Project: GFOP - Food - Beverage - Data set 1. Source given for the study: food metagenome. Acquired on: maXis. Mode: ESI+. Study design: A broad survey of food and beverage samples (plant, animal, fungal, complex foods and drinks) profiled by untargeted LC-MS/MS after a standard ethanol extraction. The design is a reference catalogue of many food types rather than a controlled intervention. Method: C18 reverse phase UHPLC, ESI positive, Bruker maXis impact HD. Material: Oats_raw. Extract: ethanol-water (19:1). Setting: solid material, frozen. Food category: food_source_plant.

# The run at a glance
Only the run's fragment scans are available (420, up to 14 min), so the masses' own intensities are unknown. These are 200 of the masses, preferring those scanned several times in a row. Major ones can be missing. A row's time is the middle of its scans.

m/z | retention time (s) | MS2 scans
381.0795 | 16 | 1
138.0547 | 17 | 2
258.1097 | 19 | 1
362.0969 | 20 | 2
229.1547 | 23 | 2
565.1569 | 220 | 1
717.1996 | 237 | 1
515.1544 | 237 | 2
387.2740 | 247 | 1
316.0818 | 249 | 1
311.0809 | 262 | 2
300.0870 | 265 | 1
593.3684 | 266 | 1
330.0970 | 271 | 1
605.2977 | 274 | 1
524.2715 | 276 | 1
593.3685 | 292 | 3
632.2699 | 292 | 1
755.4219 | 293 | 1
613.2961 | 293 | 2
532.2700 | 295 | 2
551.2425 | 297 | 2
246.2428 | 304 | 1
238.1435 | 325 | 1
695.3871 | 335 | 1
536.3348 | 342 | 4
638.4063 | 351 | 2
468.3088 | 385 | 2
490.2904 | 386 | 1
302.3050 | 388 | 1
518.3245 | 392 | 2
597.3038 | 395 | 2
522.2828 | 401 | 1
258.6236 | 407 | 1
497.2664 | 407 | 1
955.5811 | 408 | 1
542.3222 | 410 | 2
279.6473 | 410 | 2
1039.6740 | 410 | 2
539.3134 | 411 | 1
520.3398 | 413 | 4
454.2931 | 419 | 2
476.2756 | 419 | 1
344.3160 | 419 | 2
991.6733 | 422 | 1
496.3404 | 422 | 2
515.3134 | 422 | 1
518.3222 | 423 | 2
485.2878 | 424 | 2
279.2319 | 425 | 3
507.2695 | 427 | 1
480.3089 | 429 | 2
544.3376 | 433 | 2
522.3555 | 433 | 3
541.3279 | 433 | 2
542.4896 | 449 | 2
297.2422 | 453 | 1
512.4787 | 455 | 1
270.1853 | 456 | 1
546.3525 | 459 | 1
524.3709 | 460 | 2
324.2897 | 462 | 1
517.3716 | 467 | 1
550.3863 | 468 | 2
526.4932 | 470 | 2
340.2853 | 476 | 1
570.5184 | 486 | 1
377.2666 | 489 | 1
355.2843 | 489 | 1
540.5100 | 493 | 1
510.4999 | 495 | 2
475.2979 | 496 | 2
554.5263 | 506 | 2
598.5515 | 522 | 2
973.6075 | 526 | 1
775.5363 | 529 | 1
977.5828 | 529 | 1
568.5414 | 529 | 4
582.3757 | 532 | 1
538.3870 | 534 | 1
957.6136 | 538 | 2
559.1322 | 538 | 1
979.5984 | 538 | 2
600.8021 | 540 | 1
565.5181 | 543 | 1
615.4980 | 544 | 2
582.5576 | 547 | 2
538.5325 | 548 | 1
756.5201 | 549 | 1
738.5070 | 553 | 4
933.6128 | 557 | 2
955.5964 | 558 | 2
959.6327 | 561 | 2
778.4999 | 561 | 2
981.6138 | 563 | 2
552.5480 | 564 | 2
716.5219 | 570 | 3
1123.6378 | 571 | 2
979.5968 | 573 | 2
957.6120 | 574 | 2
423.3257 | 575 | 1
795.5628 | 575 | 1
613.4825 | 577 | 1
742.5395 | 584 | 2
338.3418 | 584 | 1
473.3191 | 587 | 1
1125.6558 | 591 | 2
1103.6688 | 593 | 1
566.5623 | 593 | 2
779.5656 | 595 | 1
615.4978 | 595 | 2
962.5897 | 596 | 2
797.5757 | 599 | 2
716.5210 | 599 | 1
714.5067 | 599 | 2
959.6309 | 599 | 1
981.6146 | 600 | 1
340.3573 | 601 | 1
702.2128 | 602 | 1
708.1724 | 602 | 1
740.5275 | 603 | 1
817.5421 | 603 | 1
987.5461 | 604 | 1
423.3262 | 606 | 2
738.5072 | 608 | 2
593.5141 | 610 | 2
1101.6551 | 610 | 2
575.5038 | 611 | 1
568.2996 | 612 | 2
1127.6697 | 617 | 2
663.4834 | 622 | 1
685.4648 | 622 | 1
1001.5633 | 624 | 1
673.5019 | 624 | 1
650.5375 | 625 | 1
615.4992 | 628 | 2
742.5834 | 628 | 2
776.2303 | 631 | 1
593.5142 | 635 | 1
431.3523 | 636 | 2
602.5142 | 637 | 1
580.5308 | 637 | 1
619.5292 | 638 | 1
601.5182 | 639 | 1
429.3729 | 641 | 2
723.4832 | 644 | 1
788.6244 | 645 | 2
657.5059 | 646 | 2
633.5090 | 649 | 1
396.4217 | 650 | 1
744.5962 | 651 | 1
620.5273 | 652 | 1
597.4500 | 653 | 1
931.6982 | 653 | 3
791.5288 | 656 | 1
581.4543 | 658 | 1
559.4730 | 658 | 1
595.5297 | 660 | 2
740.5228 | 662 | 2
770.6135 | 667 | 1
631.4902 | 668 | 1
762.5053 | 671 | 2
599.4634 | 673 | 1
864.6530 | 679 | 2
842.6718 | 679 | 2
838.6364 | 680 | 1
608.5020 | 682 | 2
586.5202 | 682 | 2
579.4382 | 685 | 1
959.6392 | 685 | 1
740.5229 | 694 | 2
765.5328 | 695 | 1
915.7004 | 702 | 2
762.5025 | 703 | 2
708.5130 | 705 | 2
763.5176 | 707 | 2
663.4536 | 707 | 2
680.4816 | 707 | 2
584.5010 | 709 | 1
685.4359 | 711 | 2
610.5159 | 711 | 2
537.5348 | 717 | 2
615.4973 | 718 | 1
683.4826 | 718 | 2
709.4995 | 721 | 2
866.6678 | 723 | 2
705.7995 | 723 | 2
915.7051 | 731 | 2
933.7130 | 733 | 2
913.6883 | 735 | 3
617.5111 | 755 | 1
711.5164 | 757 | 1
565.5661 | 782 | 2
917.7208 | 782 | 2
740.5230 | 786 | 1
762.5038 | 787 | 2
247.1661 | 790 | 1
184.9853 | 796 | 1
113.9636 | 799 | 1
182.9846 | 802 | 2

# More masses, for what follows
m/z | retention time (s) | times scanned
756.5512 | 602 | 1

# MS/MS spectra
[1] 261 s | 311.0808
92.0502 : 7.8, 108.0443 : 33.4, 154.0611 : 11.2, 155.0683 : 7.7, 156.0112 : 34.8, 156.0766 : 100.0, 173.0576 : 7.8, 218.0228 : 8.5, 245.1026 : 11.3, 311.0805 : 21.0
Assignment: Likely Sulfadimethoxine, COc1cc(NS(=O)(=O)c2ccc(N)cc2)nc(OC)n1 (C12H14N4O4S, [M+H]+).
Chance of each structure for C12H14N4O4S [M+H]+: Sulfadimethoxine, COc1cc(NS(=O)(=O)c2ccc(N)cc2)nc(OC)n1 79%; sulphamoprine, COc1cc(OC)nc(NS(=O)(=O)c2ccc(N)cc2)n1 9%; Sulfadoxine, COc1ncnc(NS(=O)(=O)c2ccc(N)cc2)c1OC 5%; none of these 7%
Peak formulas, by exact mass: 92.0502 C6H6N+; 108.0443 C6H6NO+; 154.0611 C6H8N3O2+ loss of C6H7NO2S; 156.0112 C6H6NO2S+ loss of C6H9N3O2; 156.0766 C6H10N3O2+ loss of C6H5NO2S; 218.0228 C6H8N3O4S+ loss of C6H7N; 245.1026 C12H13N4O2+ loss of H2O2S; 311.0805 precursor

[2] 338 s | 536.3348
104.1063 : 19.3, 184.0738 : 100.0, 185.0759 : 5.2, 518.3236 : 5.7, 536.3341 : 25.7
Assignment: Tentatively the lipid LPC 18:2;O (C26H50NO8P, [M+H]+).
Peak formulas, by exact mass: 104.1063 C5H14NO+; 184.0738 C5H15NO4P+; 518.3236 C26H49NO7P+ loss of H2O; 536.3341 precursor

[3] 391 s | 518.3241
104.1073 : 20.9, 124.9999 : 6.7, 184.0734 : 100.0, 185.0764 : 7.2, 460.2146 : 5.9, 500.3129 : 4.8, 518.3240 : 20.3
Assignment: Level 3: LPC 18:3 | C26H48NO7P | [M+H]+.
Peak formulas, by exact mass: 104.1073 C5H14NO+; 124.9999 C2H6O4P+; 184.0734 C5H15NO4P+; 500.3129 C26H47NO6P+ loss of H2O; 518.3240 precursor

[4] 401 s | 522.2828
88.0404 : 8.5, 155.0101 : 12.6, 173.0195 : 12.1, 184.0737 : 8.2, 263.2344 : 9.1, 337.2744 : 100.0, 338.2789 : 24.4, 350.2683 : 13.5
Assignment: Likely the lipid LPS 18:2 (C24H44NO9P, [M+H]+).
Peak formulas, by exact mass: 155.0101 C3H8O5P+; 184.0737 C5H15NO4P+; 337.2744 C21H37O3+ loss of C3H8NO6P; 350.2683 C21H36NO3+ loss of C3H9O6P

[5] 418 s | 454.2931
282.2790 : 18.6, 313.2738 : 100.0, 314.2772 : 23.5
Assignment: lysophosphatidylethanolamine; LPE 16:0; C21H44NO7P; [M+H]+.
Peak formulas, by exact mass: 282.2790 C18H36NO+ loss of C3H9O6P; 313.2738 C19H37O3+ loss of C2H8NO4P

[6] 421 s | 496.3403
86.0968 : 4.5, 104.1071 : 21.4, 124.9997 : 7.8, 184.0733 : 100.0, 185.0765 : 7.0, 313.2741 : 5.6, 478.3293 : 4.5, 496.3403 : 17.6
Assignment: lysophosphatidylcholine; LPC 16:0; C24H50NO7P; [M+H]+.
Peak formulas, by exact mass: 86.0968 C5H12N+; 104.1071 C5H14NO+; 124.9997 C2H6O4P+; 184.0733 C5H15NO4P+; 313.2741 C19H37O3+ loss of C5H14NO4P; 478.3293 C24H49NO6P+ loss of H2O; 496.3403 precursor

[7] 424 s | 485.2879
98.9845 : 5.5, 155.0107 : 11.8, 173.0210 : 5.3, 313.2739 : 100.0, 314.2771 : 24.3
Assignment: LPG 16:0, C22H45O9P, [M+H]+ (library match).
Peak formulas, by exact mass: 155.0107 C3H8O5P+; 173.0210 C3H10O6P+; 313.2739 C19H37O3+ loss of C3H9O6P

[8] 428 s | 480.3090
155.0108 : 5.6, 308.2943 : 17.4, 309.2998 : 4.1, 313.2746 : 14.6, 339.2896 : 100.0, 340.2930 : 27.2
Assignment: lysophosphatidylethanolamine; LPE 18:1; C23H46NO7P; [M+H]+.
Peak formulas, by exact mass: 155.0108 C3H8O5P+; 308.2943 C20H38NO+ loss of C3H9O6P; 313.2746 C19H37O3+ loss of C4H10NO4P; 339.2896 C21H39O3+ loss of C2H8NO4P

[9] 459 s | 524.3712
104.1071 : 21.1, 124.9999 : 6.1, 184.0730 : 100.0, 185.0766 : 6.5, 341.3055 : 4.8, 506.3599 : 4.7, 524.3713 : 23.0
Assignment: Lipid: LPC 18:0 (C26H54NO7P, [M+H]+).
Peak formulas, by exact mass: 104.1071 C5H14NO+; 124.9999 C2H6O4P+; 184.0730 C5H15NO4P+; 341.3055 C21H41O3+ loss of C5H14NO4P; 506.3599 C26H53NO6P+ loss of H2O; 524.3713 precursor

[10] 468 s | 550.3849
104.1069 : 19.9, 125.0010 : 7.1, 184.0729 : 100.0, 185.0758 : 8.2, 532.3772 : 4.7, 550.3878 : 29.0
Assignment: [M+H]+ of LPC 20:1, C28H56NO7P (rule-based lipid annotation).
Peak formulas, by exact mass: 104.1069 C5H14NO+; 184.0729 C5H15NO4P+; 532.3772 C28H55NO6P+ loss of H2O; 550.3878 precursor

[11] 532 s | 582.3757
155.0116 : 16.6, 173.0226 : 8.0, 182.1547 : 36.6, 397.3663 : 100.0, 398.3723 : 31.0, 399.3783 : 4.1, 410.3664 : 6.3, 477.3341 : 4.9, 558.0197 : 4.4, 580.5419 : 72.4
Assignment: Tentatively the lipid LPS 22:0 (C28H56NO9P, [M+H]+).
Peak formulas, by exact mass: 182.1547 C11H20NO+; 397.3663 C25H49O3+ loss of C3H8NO6P; 477.3341 C25H50O6P+ loss of C3H7NO3

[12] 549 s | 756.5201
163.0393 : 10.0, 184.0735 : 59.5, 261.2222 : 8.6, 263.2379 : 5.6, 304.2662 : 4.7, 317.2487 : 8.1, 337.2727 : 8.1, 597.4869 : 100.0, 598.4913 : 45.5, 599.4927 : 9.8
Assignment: Tentatively the lipid PE 36:4;O (C41H74NO9P, [M+H]+).
Peak formulas, by exact mass: 163.0393 C9H7O3+; 184.0735 C5H15NO4P+; 261.2222 C18H29O+; 263.2379 C18H31O+; 317.2487 C21H33O2+; 337.2727 C21H37O3+

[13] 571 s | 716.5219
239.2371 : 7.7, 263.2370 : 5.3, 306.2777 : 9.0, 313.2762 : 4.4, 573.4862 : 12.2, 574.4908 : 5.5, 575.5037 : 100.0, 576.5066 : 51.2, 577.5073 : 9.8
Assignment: PE 34:2, C39H74NO8P, [M+H]+; phosphatidylethanolamine by its class-specific fragments.
Peak formulas, by exact mass: 239.2371 C16H31O+; 263.2370 C18H31O+; 573.4862 C37H65O4+; 575.5037 C37H67O4+ loss of C2H8NO4P

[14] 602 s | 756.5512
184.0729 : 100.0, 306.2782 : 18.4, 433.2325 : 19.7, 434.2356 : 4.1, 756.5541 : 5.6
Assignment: Fragments are those of a phosphatidylcholine. Mass fits PC 34:3, C42H78NO8P, as [M+H]+.
Peak formulas, by exact mass: 184.0729 C5H15NO4P+; 306.2782 C20H36NO+; 756.5541 precursor

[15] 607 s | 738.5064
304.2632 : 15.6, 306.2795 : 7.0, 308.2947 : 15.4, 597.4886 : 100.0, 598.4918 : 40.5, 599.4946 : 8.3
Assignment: [M+H]+ of PE 36:5, C41H72NO8P (rule-based lipid annotation).
Peak formulas, by exact mass: 304.2632 C20H34NO+; 306.2795 C20H36NO+; 308.2947 C20H38NO+; 597.4886 C39H65O4+ loss of C2H8NO4P

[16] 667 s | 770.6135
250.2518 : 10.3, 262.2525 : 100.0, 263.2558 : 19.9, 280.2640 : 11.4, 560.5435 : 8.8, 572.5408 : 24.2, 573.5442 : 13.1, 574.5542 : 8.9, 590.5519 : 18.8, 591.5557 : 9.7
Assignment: Lipid HexCer 38:2;O3 (C44H83NO9, [M+H]+); chains and positions are not fixed.
Peak formulas, by exact mass: 250.2518 C17H32N+; 262.2525 C18H32N+; 280.2640 C18H34NO+; 572.5408 C38H70NO2+ loss of C6H14O7; 573.5442 C35H73O5+ loss of C9H11NO4; 574.5542 C38H72NO2+ loss of C6H12O7; 590.5519 C38H72NO3+ loss of C6H12O6

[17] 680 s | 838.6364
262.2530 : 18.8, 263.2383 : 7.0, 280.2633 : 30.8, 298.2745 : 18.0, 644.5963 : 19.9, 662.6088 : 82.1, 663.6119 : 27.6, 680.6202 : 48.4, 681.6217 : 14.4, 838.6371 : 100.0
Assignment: Tentatively the lipid HexCer 40:1;O4 (C46H89NO10, [M+Na]+). A better scan would help confirm this.
Peak formulas, by exact mass: 262.2530 C18H32N+; 263.2383 C18H31O+; 280.2633 C18H34NO+; 298.2745 C18H36NO2+; 680.6202 C42H82NO5+ loss of C4H7NaO5; 838.6371 precursor

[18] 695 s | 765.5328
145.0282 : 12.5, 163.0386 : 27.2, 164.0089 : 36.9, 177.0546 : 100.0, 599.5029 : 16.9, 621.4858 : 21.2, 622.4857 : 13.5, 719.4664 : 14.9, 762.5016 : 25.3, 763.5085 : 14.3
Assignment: [M+H]+ of C47H72O8; a weak lead is COc1cc(C=CC(=O)OCCCCCCCCCCCCCCCCCCCCCCCCCCCCOC(=O)C=Cc2ccc(O)c(O)c2)ccc1O or something close to it. Likely class: Cinnamic acids and derivatives.
Chance of each structure for C47H72O8 [M+H]+: COc1cc(C=CC(=O)OCCCCCCCCCCCCCCCCCCCCCCCCCCCCOC(=O)C=Cc2ccc(O)c(O)c2)ccc1O 20%; COc1ccc(C=CC(=O)OCCCCCCCCCCCCCCCCCCCCCCCCCCCCOC(=O)C=Cc2ccc(O)c(O)c2)cc1O (in silico) 5%; none of these 75%
Peak formulas, by exact mass: 145.0282 C9H5O2+; 163.0386 C9H7O3+; 177.0546 C10H9O3+; 599.5029 C39H67O4+ loss of C8H6O4; 621.4858 C41H65O4+ loss of C6H8O4

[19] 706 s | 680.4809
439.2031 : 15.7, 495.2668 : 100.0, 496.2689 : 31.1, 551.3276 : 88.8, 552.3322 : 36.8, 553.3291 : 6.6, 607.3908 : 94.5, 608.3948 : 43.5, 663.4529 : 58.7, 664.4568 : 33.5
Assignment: Likely Tris(2,4-di-tert-butylphenyl)phosphate, CC(C)(C)c1ccc(OP(=O)(Oc2ccc(C(C)(C)C)cc2C(C)(C)C)Oc2ccc(C(C)(C)C)cc2C(C)(C)C)c(C(C)(C)C)c1 (C42H63O4P, [M+NH4]+).
Chance of each structure for C42H63O4P [M+NH4]+: Tris(2,4-di-tert-butylphenyl)phosphate, CC(C)(C)c1ccc(OP(=O)(Oc2ccc(C(C)(C)C)cc2C(C)(C)C)Oc2ccc(C(C)(C)C)cc2C(C)(C)C)c(C(C)(C)C)c1 80%; none of these 20%
Peak formulas, by exact mass: 439.2031 C26H32O4P+; 495.2668 C30H40O4P+ loss of C12H27N; 551.3276 C34H48O4P+ loss of C8H19N; 607.3908 C38H56O4P+ loss of C4H11N; 663.4529 C42H64O4P+ loss of NH3

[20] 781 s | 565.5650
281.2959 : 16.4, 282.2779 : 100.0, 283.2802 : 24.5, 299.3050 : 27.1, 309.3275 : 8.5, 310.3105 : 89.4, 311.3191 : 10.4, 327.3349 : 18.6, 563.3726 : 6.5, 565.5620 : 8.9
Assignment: [M+H]+ of C36H72N2O2; a weak lead is N-[2-(hexadecanoylamino)ethyl]octadecanamide, CCCCCCCCCCCCCCCCCC(=O)NCCNC(=O)CCCCCCCCCCCCCCC or something close to it. Likely class: Fatty Acyls.
Peak formulas, by exact mass: 281.2959 C18H37N2+; 282.2779 C18H36NO+; 299.3050 C18H39N2O+; 309.3275 C20H41N2+; 310.3105 C20H40NO+; 565.5620 precursor

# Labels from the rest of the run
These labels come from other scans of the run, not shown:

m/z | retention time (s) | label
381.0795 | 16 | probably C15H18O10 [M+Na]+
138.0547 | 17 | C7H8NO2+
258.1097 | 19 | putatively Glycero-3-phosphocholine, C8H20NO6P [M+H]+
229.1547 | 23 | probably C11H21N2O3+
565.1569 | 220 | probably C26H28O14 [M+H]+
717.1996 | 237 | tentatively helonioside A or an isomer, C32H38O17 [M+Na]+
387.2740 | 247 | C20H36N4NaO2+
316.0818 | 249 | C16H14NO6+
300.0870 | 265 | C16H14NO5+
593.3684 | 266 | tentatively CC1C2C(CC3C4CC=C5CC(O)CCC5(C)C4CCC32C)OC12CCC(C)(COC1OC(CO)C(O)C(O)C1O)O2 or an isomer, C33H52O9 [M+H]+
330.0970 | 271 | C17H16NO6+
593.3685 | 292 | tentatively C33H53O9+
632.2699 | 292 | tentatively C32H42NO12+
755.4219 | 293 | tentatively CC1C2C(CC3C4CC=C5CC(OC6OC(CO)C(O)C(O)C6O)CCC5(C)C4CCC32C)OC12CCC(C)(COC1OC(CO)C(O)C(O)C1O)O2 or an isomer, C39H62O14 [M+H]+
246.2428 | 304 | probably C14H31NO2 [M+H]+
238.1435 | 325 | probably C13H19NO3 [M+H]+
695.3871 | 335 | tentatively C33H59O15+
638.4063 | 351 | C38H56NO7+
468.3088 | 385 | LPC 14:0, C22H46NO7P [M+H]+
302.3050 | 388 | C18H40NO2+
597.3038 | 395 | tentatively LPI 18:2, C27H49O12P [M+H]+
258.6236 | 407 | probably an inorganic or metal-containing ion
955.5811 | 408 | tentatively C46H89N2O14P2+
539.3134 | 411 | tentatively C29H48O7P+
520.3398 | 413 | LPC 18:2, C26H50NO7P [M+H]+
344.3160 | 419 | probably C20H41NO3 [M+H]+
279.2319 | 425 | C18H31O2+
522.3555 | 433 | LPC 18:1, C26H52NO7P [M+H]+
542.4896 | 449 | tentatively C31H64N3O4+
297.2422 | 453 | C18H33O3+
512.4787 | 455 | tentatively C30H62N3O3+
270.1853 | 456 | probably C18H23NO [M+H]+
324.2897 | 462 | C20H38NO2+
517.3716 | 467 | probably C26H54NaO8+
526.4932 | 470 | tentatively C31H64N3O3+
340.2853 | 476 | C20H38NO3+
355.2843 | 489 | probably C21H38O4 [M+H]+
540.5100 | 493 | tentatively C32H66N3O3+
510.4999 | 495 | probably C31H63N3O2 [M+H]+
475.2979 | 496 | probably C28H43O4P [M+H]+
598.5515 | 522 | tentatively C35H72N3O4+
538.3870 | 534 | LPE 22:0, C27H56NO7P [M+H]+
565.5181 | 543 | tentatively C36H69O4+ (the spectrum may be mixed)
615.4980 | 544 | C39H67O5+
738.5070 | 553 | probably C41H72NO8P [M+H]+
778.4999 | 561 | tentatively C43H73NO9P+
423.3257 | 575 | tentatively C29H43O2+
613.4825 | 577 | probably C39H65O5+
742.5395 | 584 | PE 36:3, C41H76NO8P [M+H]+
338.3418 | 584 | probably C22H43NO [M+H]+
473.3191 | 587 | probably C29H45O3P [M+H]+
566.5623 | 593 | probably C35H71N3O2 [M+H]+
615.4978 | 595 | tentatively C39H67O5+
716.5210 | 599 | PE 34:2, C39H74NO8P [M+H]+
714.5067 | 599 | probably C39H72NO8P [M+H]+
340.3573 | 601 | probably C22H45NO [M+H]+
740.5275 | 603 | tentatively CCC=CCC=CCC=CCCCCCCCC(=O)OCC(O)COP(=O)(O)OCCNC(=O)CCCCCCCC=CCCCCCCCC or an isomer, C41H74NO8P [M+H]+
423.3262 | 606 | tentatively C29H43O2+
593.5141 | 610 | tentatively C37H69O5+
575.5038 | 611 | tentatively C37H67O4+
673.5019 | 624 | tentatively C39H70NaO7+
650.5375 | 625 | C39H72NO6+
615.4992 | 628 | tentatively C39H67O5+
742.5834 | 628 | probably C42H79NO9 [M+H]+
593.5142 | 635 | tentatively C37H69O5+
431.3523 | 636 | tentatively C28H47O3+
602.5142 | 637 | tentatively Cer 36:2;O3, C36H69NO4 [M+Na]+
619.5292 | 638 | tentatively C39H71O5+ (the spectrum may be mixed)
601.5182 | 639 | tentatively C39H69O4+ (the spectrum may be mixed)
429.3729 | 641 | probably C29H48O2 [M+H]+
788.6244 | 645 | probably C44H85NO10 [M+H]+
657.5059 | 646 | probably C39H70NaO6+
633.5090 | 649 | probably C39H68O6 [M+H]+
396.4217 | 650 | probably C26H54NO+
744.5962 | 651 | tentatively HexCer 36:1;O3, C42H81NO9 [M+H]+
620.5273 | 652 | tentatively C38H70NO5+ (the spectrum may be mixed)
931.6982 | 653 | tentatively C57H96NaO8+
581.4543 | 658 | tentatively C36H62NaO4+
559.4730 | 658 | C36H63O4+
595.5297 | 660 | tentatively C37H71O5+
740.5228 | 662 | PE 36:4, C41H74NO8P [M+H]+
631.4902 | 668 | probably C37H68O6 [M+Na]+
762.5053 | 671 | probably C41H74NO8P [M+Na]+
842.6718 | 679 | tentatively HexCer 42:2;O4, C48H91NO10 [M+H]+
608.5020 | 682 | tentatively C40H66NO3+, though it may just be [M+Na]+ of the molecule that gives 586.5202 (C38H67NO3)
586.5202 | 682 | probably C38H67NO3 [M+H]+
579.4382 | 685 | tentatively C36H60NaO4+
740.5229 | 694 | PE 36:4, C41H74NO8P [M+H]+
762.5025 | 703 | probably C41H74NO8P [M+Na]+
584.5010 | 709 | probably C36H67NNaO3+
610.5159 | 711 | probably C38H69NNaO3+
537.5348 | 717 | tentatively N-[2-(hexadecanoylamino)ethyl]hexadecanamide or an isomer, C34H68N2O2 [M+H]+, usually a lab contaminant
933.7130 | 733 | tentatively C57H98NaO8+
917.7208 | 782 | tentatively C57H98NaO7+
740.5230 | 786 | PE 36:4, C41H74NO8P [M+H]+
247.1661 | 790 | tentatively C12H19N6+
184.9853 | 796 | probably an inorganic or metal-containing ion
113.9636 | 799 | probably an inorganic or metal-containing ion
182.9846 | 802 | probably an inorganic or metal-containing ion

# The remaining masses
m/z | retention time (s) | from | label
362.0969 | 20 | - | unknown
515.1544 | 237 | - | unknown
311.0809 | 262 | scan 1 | likely Sulfadimethoxine, C12H14N4O4S [M+H]+, often an added standard
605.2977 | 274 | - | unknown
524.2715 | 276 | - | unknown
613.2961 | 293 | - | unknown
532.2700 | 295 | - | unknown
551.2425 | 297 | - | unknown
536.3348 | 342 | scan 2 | tentatively LPC 18:2;O, C26H50NO8P [M+H]+
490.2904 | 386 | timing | probably [M+Na]+ of the molecule that gives 468.3088 (LPC 14:0)
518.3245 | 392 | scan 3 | LPC 18:3, C26H48NO7P [M+H]+
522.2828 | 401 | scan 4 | likely LPS 18:2, C24H44NO9P [M+H]+
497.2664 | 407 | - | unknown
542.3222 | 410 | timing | probably [M+Na]+ of the molecule that gives 520.3398 (LPC 18:2)
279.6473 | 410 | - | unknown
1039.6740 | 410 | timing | probably [2M+H]+ of the molecule that gives 520.3398 (LPC 18:2)
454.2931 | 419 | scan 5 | LPE 16:0, C21H44NO7P [M+H]+
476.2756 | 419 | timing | probably [M+Na]+ of the molecule that gives 454.2931 (LPE 16:0)
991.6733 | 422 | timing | probably [2M+H]+ of the molecule that gives 496.3404 (LPC 16:0)
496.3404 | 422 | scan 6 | LPC 16:0, C24H50NO7P [M+H]+
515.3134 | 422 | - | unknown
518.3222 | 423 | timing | probably [M+Na]+ of the molecule that gives 496.3404 (LPC 16:0)
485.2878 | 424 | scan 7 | putatively LPG 16:0, C22H45O9P [M+H]+
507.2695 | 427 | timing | probably [M+Na]+ of the molecule that gives 485.2878 (putatively LPG 16:0)
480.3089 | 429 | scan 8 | LPE 18:1, C23H46NO7P [M+H]+
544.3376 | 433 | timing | probably [M+Na]+ of the molecule that gives 522.3555 (LPC 18:1)
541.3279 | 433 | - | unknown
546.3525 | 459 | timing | probably [M+Na]+ of the molecule that gives 524.3709 (LPC 18:0)
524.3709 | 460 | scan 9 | LPC 18:0, C26H54NO7P [M+H]+
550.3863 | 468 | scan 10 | LPC 20:1, C28H56NO7P [M+H]+
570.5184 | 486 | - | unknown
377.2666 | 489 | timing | probably [M+Na]+ of the molecule that gives 355.2843 (C21H38O4)
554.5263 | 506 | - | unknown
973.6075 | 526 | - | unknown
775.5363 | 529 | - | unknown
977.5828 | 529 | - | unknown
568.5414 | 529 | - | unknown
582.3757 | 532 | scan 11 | tentatively LPS 22:0, C28H56NO9P [M+H]+
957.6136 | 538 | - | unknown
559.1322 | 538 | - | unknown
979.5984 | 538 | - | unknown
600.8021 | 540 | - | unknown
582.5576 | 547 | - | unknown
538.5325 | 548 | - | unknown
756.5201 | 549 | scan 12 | tentatively PE 36:4;O, C41H74NO9P [M+H]+
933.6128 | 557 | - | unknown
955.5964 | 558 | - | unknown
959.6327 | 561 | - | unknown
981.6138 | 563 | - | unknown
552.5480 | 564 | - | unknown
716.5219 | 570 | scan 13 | PE 34:2, C39H74NO8P [M+H]+
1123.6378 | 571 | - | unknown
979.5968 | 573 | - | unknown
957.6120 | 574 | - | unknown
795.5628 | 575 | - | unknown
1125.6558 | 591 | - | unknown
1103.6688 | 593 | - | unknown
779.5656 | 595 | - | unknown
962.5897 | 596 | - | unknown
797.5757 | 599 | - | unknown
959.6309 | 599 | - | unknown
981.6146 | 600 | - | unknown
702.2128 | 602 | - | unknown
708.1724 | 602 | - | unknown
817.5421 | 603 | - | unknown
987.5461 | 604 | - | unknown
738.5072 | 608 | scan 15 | PE 36:5, C41H72NO8P [M+H]+
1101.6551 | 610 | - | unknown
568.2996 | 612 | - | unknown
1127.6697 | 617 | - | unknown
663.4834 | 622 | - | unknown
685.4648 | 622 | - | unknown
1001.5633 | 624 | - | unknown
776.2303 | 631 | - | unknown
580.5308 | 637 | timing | probably [M+H]+ of the molecule that gives 602.5142 (tentatively Cer 36:2;O3)
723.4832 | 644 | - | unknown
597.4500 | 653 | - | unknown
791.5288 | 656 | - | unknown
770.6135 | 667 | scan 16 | HexCer 38:2;O3, C44H83NO9 [M+H]+
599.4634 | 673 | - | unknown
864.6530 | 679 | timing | probably [M+Na]+ of the molecule that gives 842.6718 (tentatively HexCer 42:2;O4)
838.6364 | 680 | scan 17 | tentatively HexCer 40:1;O4, C46H89NO10 [M+Na]+
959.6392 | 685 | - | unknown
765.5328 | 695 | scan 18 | tentatively COc1cc(C=CC(=O)OCCCCCCCCCCCCCCCCCCCCCCCCCCCCOC(=O)C=Cc2ccc(O)c(O)c2)ccc1O or an isomer, C47H72O8 [M+H]+
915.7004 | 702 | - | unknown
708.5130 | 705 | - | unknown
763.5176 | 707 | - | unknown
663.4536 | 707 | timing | probably [M+H]+ of the molecule that gives 680.4816 (likely Tris(2,4-di-tert-butylphenyl)phosphate), usually a lab contaminant
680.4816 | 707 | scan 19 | likely Tris(2,4-di-tert-butylphenyl)phosphate, C42H63O4P [M+NH4]+, usually a lab contaminant
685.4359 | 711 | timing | probably [M+Na]+ of the molecule that gives 680.4816 (likely Tris(2,4-di-tert-butylphenyl)phosphate), usually a lab contaminant
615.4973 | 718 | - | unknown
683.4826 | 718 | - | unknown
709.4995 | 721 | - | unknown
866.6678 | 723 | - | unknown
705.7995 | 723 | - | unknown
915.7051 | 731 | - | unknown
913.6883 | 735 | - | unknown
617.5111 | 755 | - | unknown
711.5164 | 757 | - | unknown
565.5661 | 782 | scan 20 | tentatively N-[2-(hexadecanoylamino)ethyl]octadecanamide or an isomer, C36H72N2O2 [M+H]+, usually a lab contaminant
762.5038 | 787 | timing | probably [M+Na]+ of the molecule that gives 740.5230 (PE 36:4)
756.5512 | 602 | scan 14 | PC 34:3, C42H78NO8P [M+H]+

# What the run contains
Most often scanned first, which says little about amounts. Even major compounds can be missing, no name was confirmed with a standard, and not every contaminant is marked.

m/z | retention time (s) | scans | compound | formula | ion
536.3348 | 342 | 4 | tentatively LPC 18:2;O | C26H50NO8P | [M+H]+
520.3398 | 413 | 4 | LPC 18:2 | C26H50NO7P | [M+H]+
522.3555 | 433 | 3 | LPC 18:1 | C26H52NO7P | [M+H]+
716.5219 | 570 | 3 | PE 34:2 | C39H74NO8P | [M+H]+
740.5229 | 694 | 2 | PE 36:4 | C41H74NO8P | [M+H]+
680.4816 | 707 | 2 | likely Tris(2,4-di-tert-butylphenyl)phosphate, usually a lab contaminant | C42H63O4P | [M+NH4]+
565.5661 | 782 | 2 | tentatively N-[2-(hexadecanoylamino)ethyl]octadecanamide or an isomer, usually a lab contaminant | C36H72N2O2 | [M+H]+
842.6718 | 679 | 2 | tentatively HexCer 42:2;O4 | C48H91NO10 | [M+H]+
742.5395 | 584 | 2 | PE 36:3 | C41H76NO8P | [M+H]+
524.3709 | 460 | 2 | LPC 18:0 | C26H54NO7P | [M+H]+
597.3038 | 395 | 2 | tentatively LPI 18:2 | C27H49O12P | [M+H]+
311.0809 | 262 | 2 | likely Sulfadimethoxine, often an added standard | C12H14N4O4S | [M+H]+
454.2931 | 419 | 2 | LPE 16:0 | C21H44NO7P | [M+H]+
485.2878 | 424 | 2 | putatively LPG 16:0 | C22H45O9P | [M+H]+
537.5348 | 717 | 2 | tentatively N-[2-(hexadecanoylamino)ethyl]hexadecanamide or an isomer, usually a lab contaminant | C34H68N2O2 | [M+H]+
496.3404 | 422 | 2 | LPC 16:0 | C24H50NO7P | [M+H]+
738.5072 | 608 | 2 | PE 36:5 | C41H72NO8P | [M+H]+
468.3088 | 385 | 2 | LPC 14:0 | C22H46NO7P | [M+H]+
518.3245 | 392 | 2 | LPC 18:3 | C26H48NO7P | [M+H]+
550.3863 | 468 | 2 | LPC 20:1 | C28H56NO7P | [M+H]+
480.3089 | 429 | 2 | LPE 18:1 | C23H46NO7P | [M+H]+
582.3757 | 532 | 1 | tentatively LPS 22:0 | C28H56NO9P | [M+H]+
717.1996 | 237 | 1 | tentatively helonioside A or an isomer | C32H38O17 | [M+Na]+
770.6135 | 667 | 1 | HexCer 38:2;O3 | C44H83NO9 | [M+H]+
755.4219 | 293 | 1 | tentatively CC1C2C(CC3C4CC=C5CC(OC6OC(CO)C(O)C(O)C6O)CCC5(C)C4CCC32C)OC12CCC(C)(COC1OC(CO)C(O)C(O)C1O)O2 or an isomer | C39H62O14 | [M+H]+
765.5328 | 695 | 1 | tentatively COc1cc(C=CC(=O)OCCCCCCCCCCCCCCCCCCCCCCCCCCCCOC(=O)C=Cc2ccc(O)c(O)c2)ccc1O or an isomer | C47H72O8 | [M+H]+
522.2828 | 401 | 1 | likely LPS 18:2 | C24H44NO9P | [M+H]+
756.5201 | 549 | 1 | tentatively PE 36:4;O | C41H74NO9P | [M+H]+
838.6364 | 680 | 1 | tentatively HexCer 40:1;O4 | C46H89NO10 | [M+Na]+
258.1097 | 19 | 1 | putatively Glycero-3-phosphocholine | C8H20NO6P | [M+H]+
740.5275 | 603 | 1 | tentatively CCC=CCC=CCC=CCCCCCCCC(=O)OCC(O)COP(=O)(O)OCCNC(=O)CCCCCCCC=CCCCCCCCC or an isomer | C41H74NO8P | [M+H]+
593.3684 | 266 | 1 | tentatively CC1C2C(CC3C4CC=C5CC(O)CCC5(C)C4CCC32C)OC12CCC(C)(COC1OC(CO)C(O)C(O)C1O)O2 or an isomer | C33H52O9 | [M+H]+
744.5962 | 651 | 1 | tentatively HexCer 36:1;O3 | C42H81NO9 | [M+H]+
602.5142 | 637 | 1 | tentatively Cer 36:2;O3 | C36H69NO4 | [M+Na]+
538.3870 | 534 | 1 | LPE 22:0 | C27H56NO7P | [M+H]+
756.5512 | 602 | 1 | PC 34:3 | C42H78NO8P | [M+H]+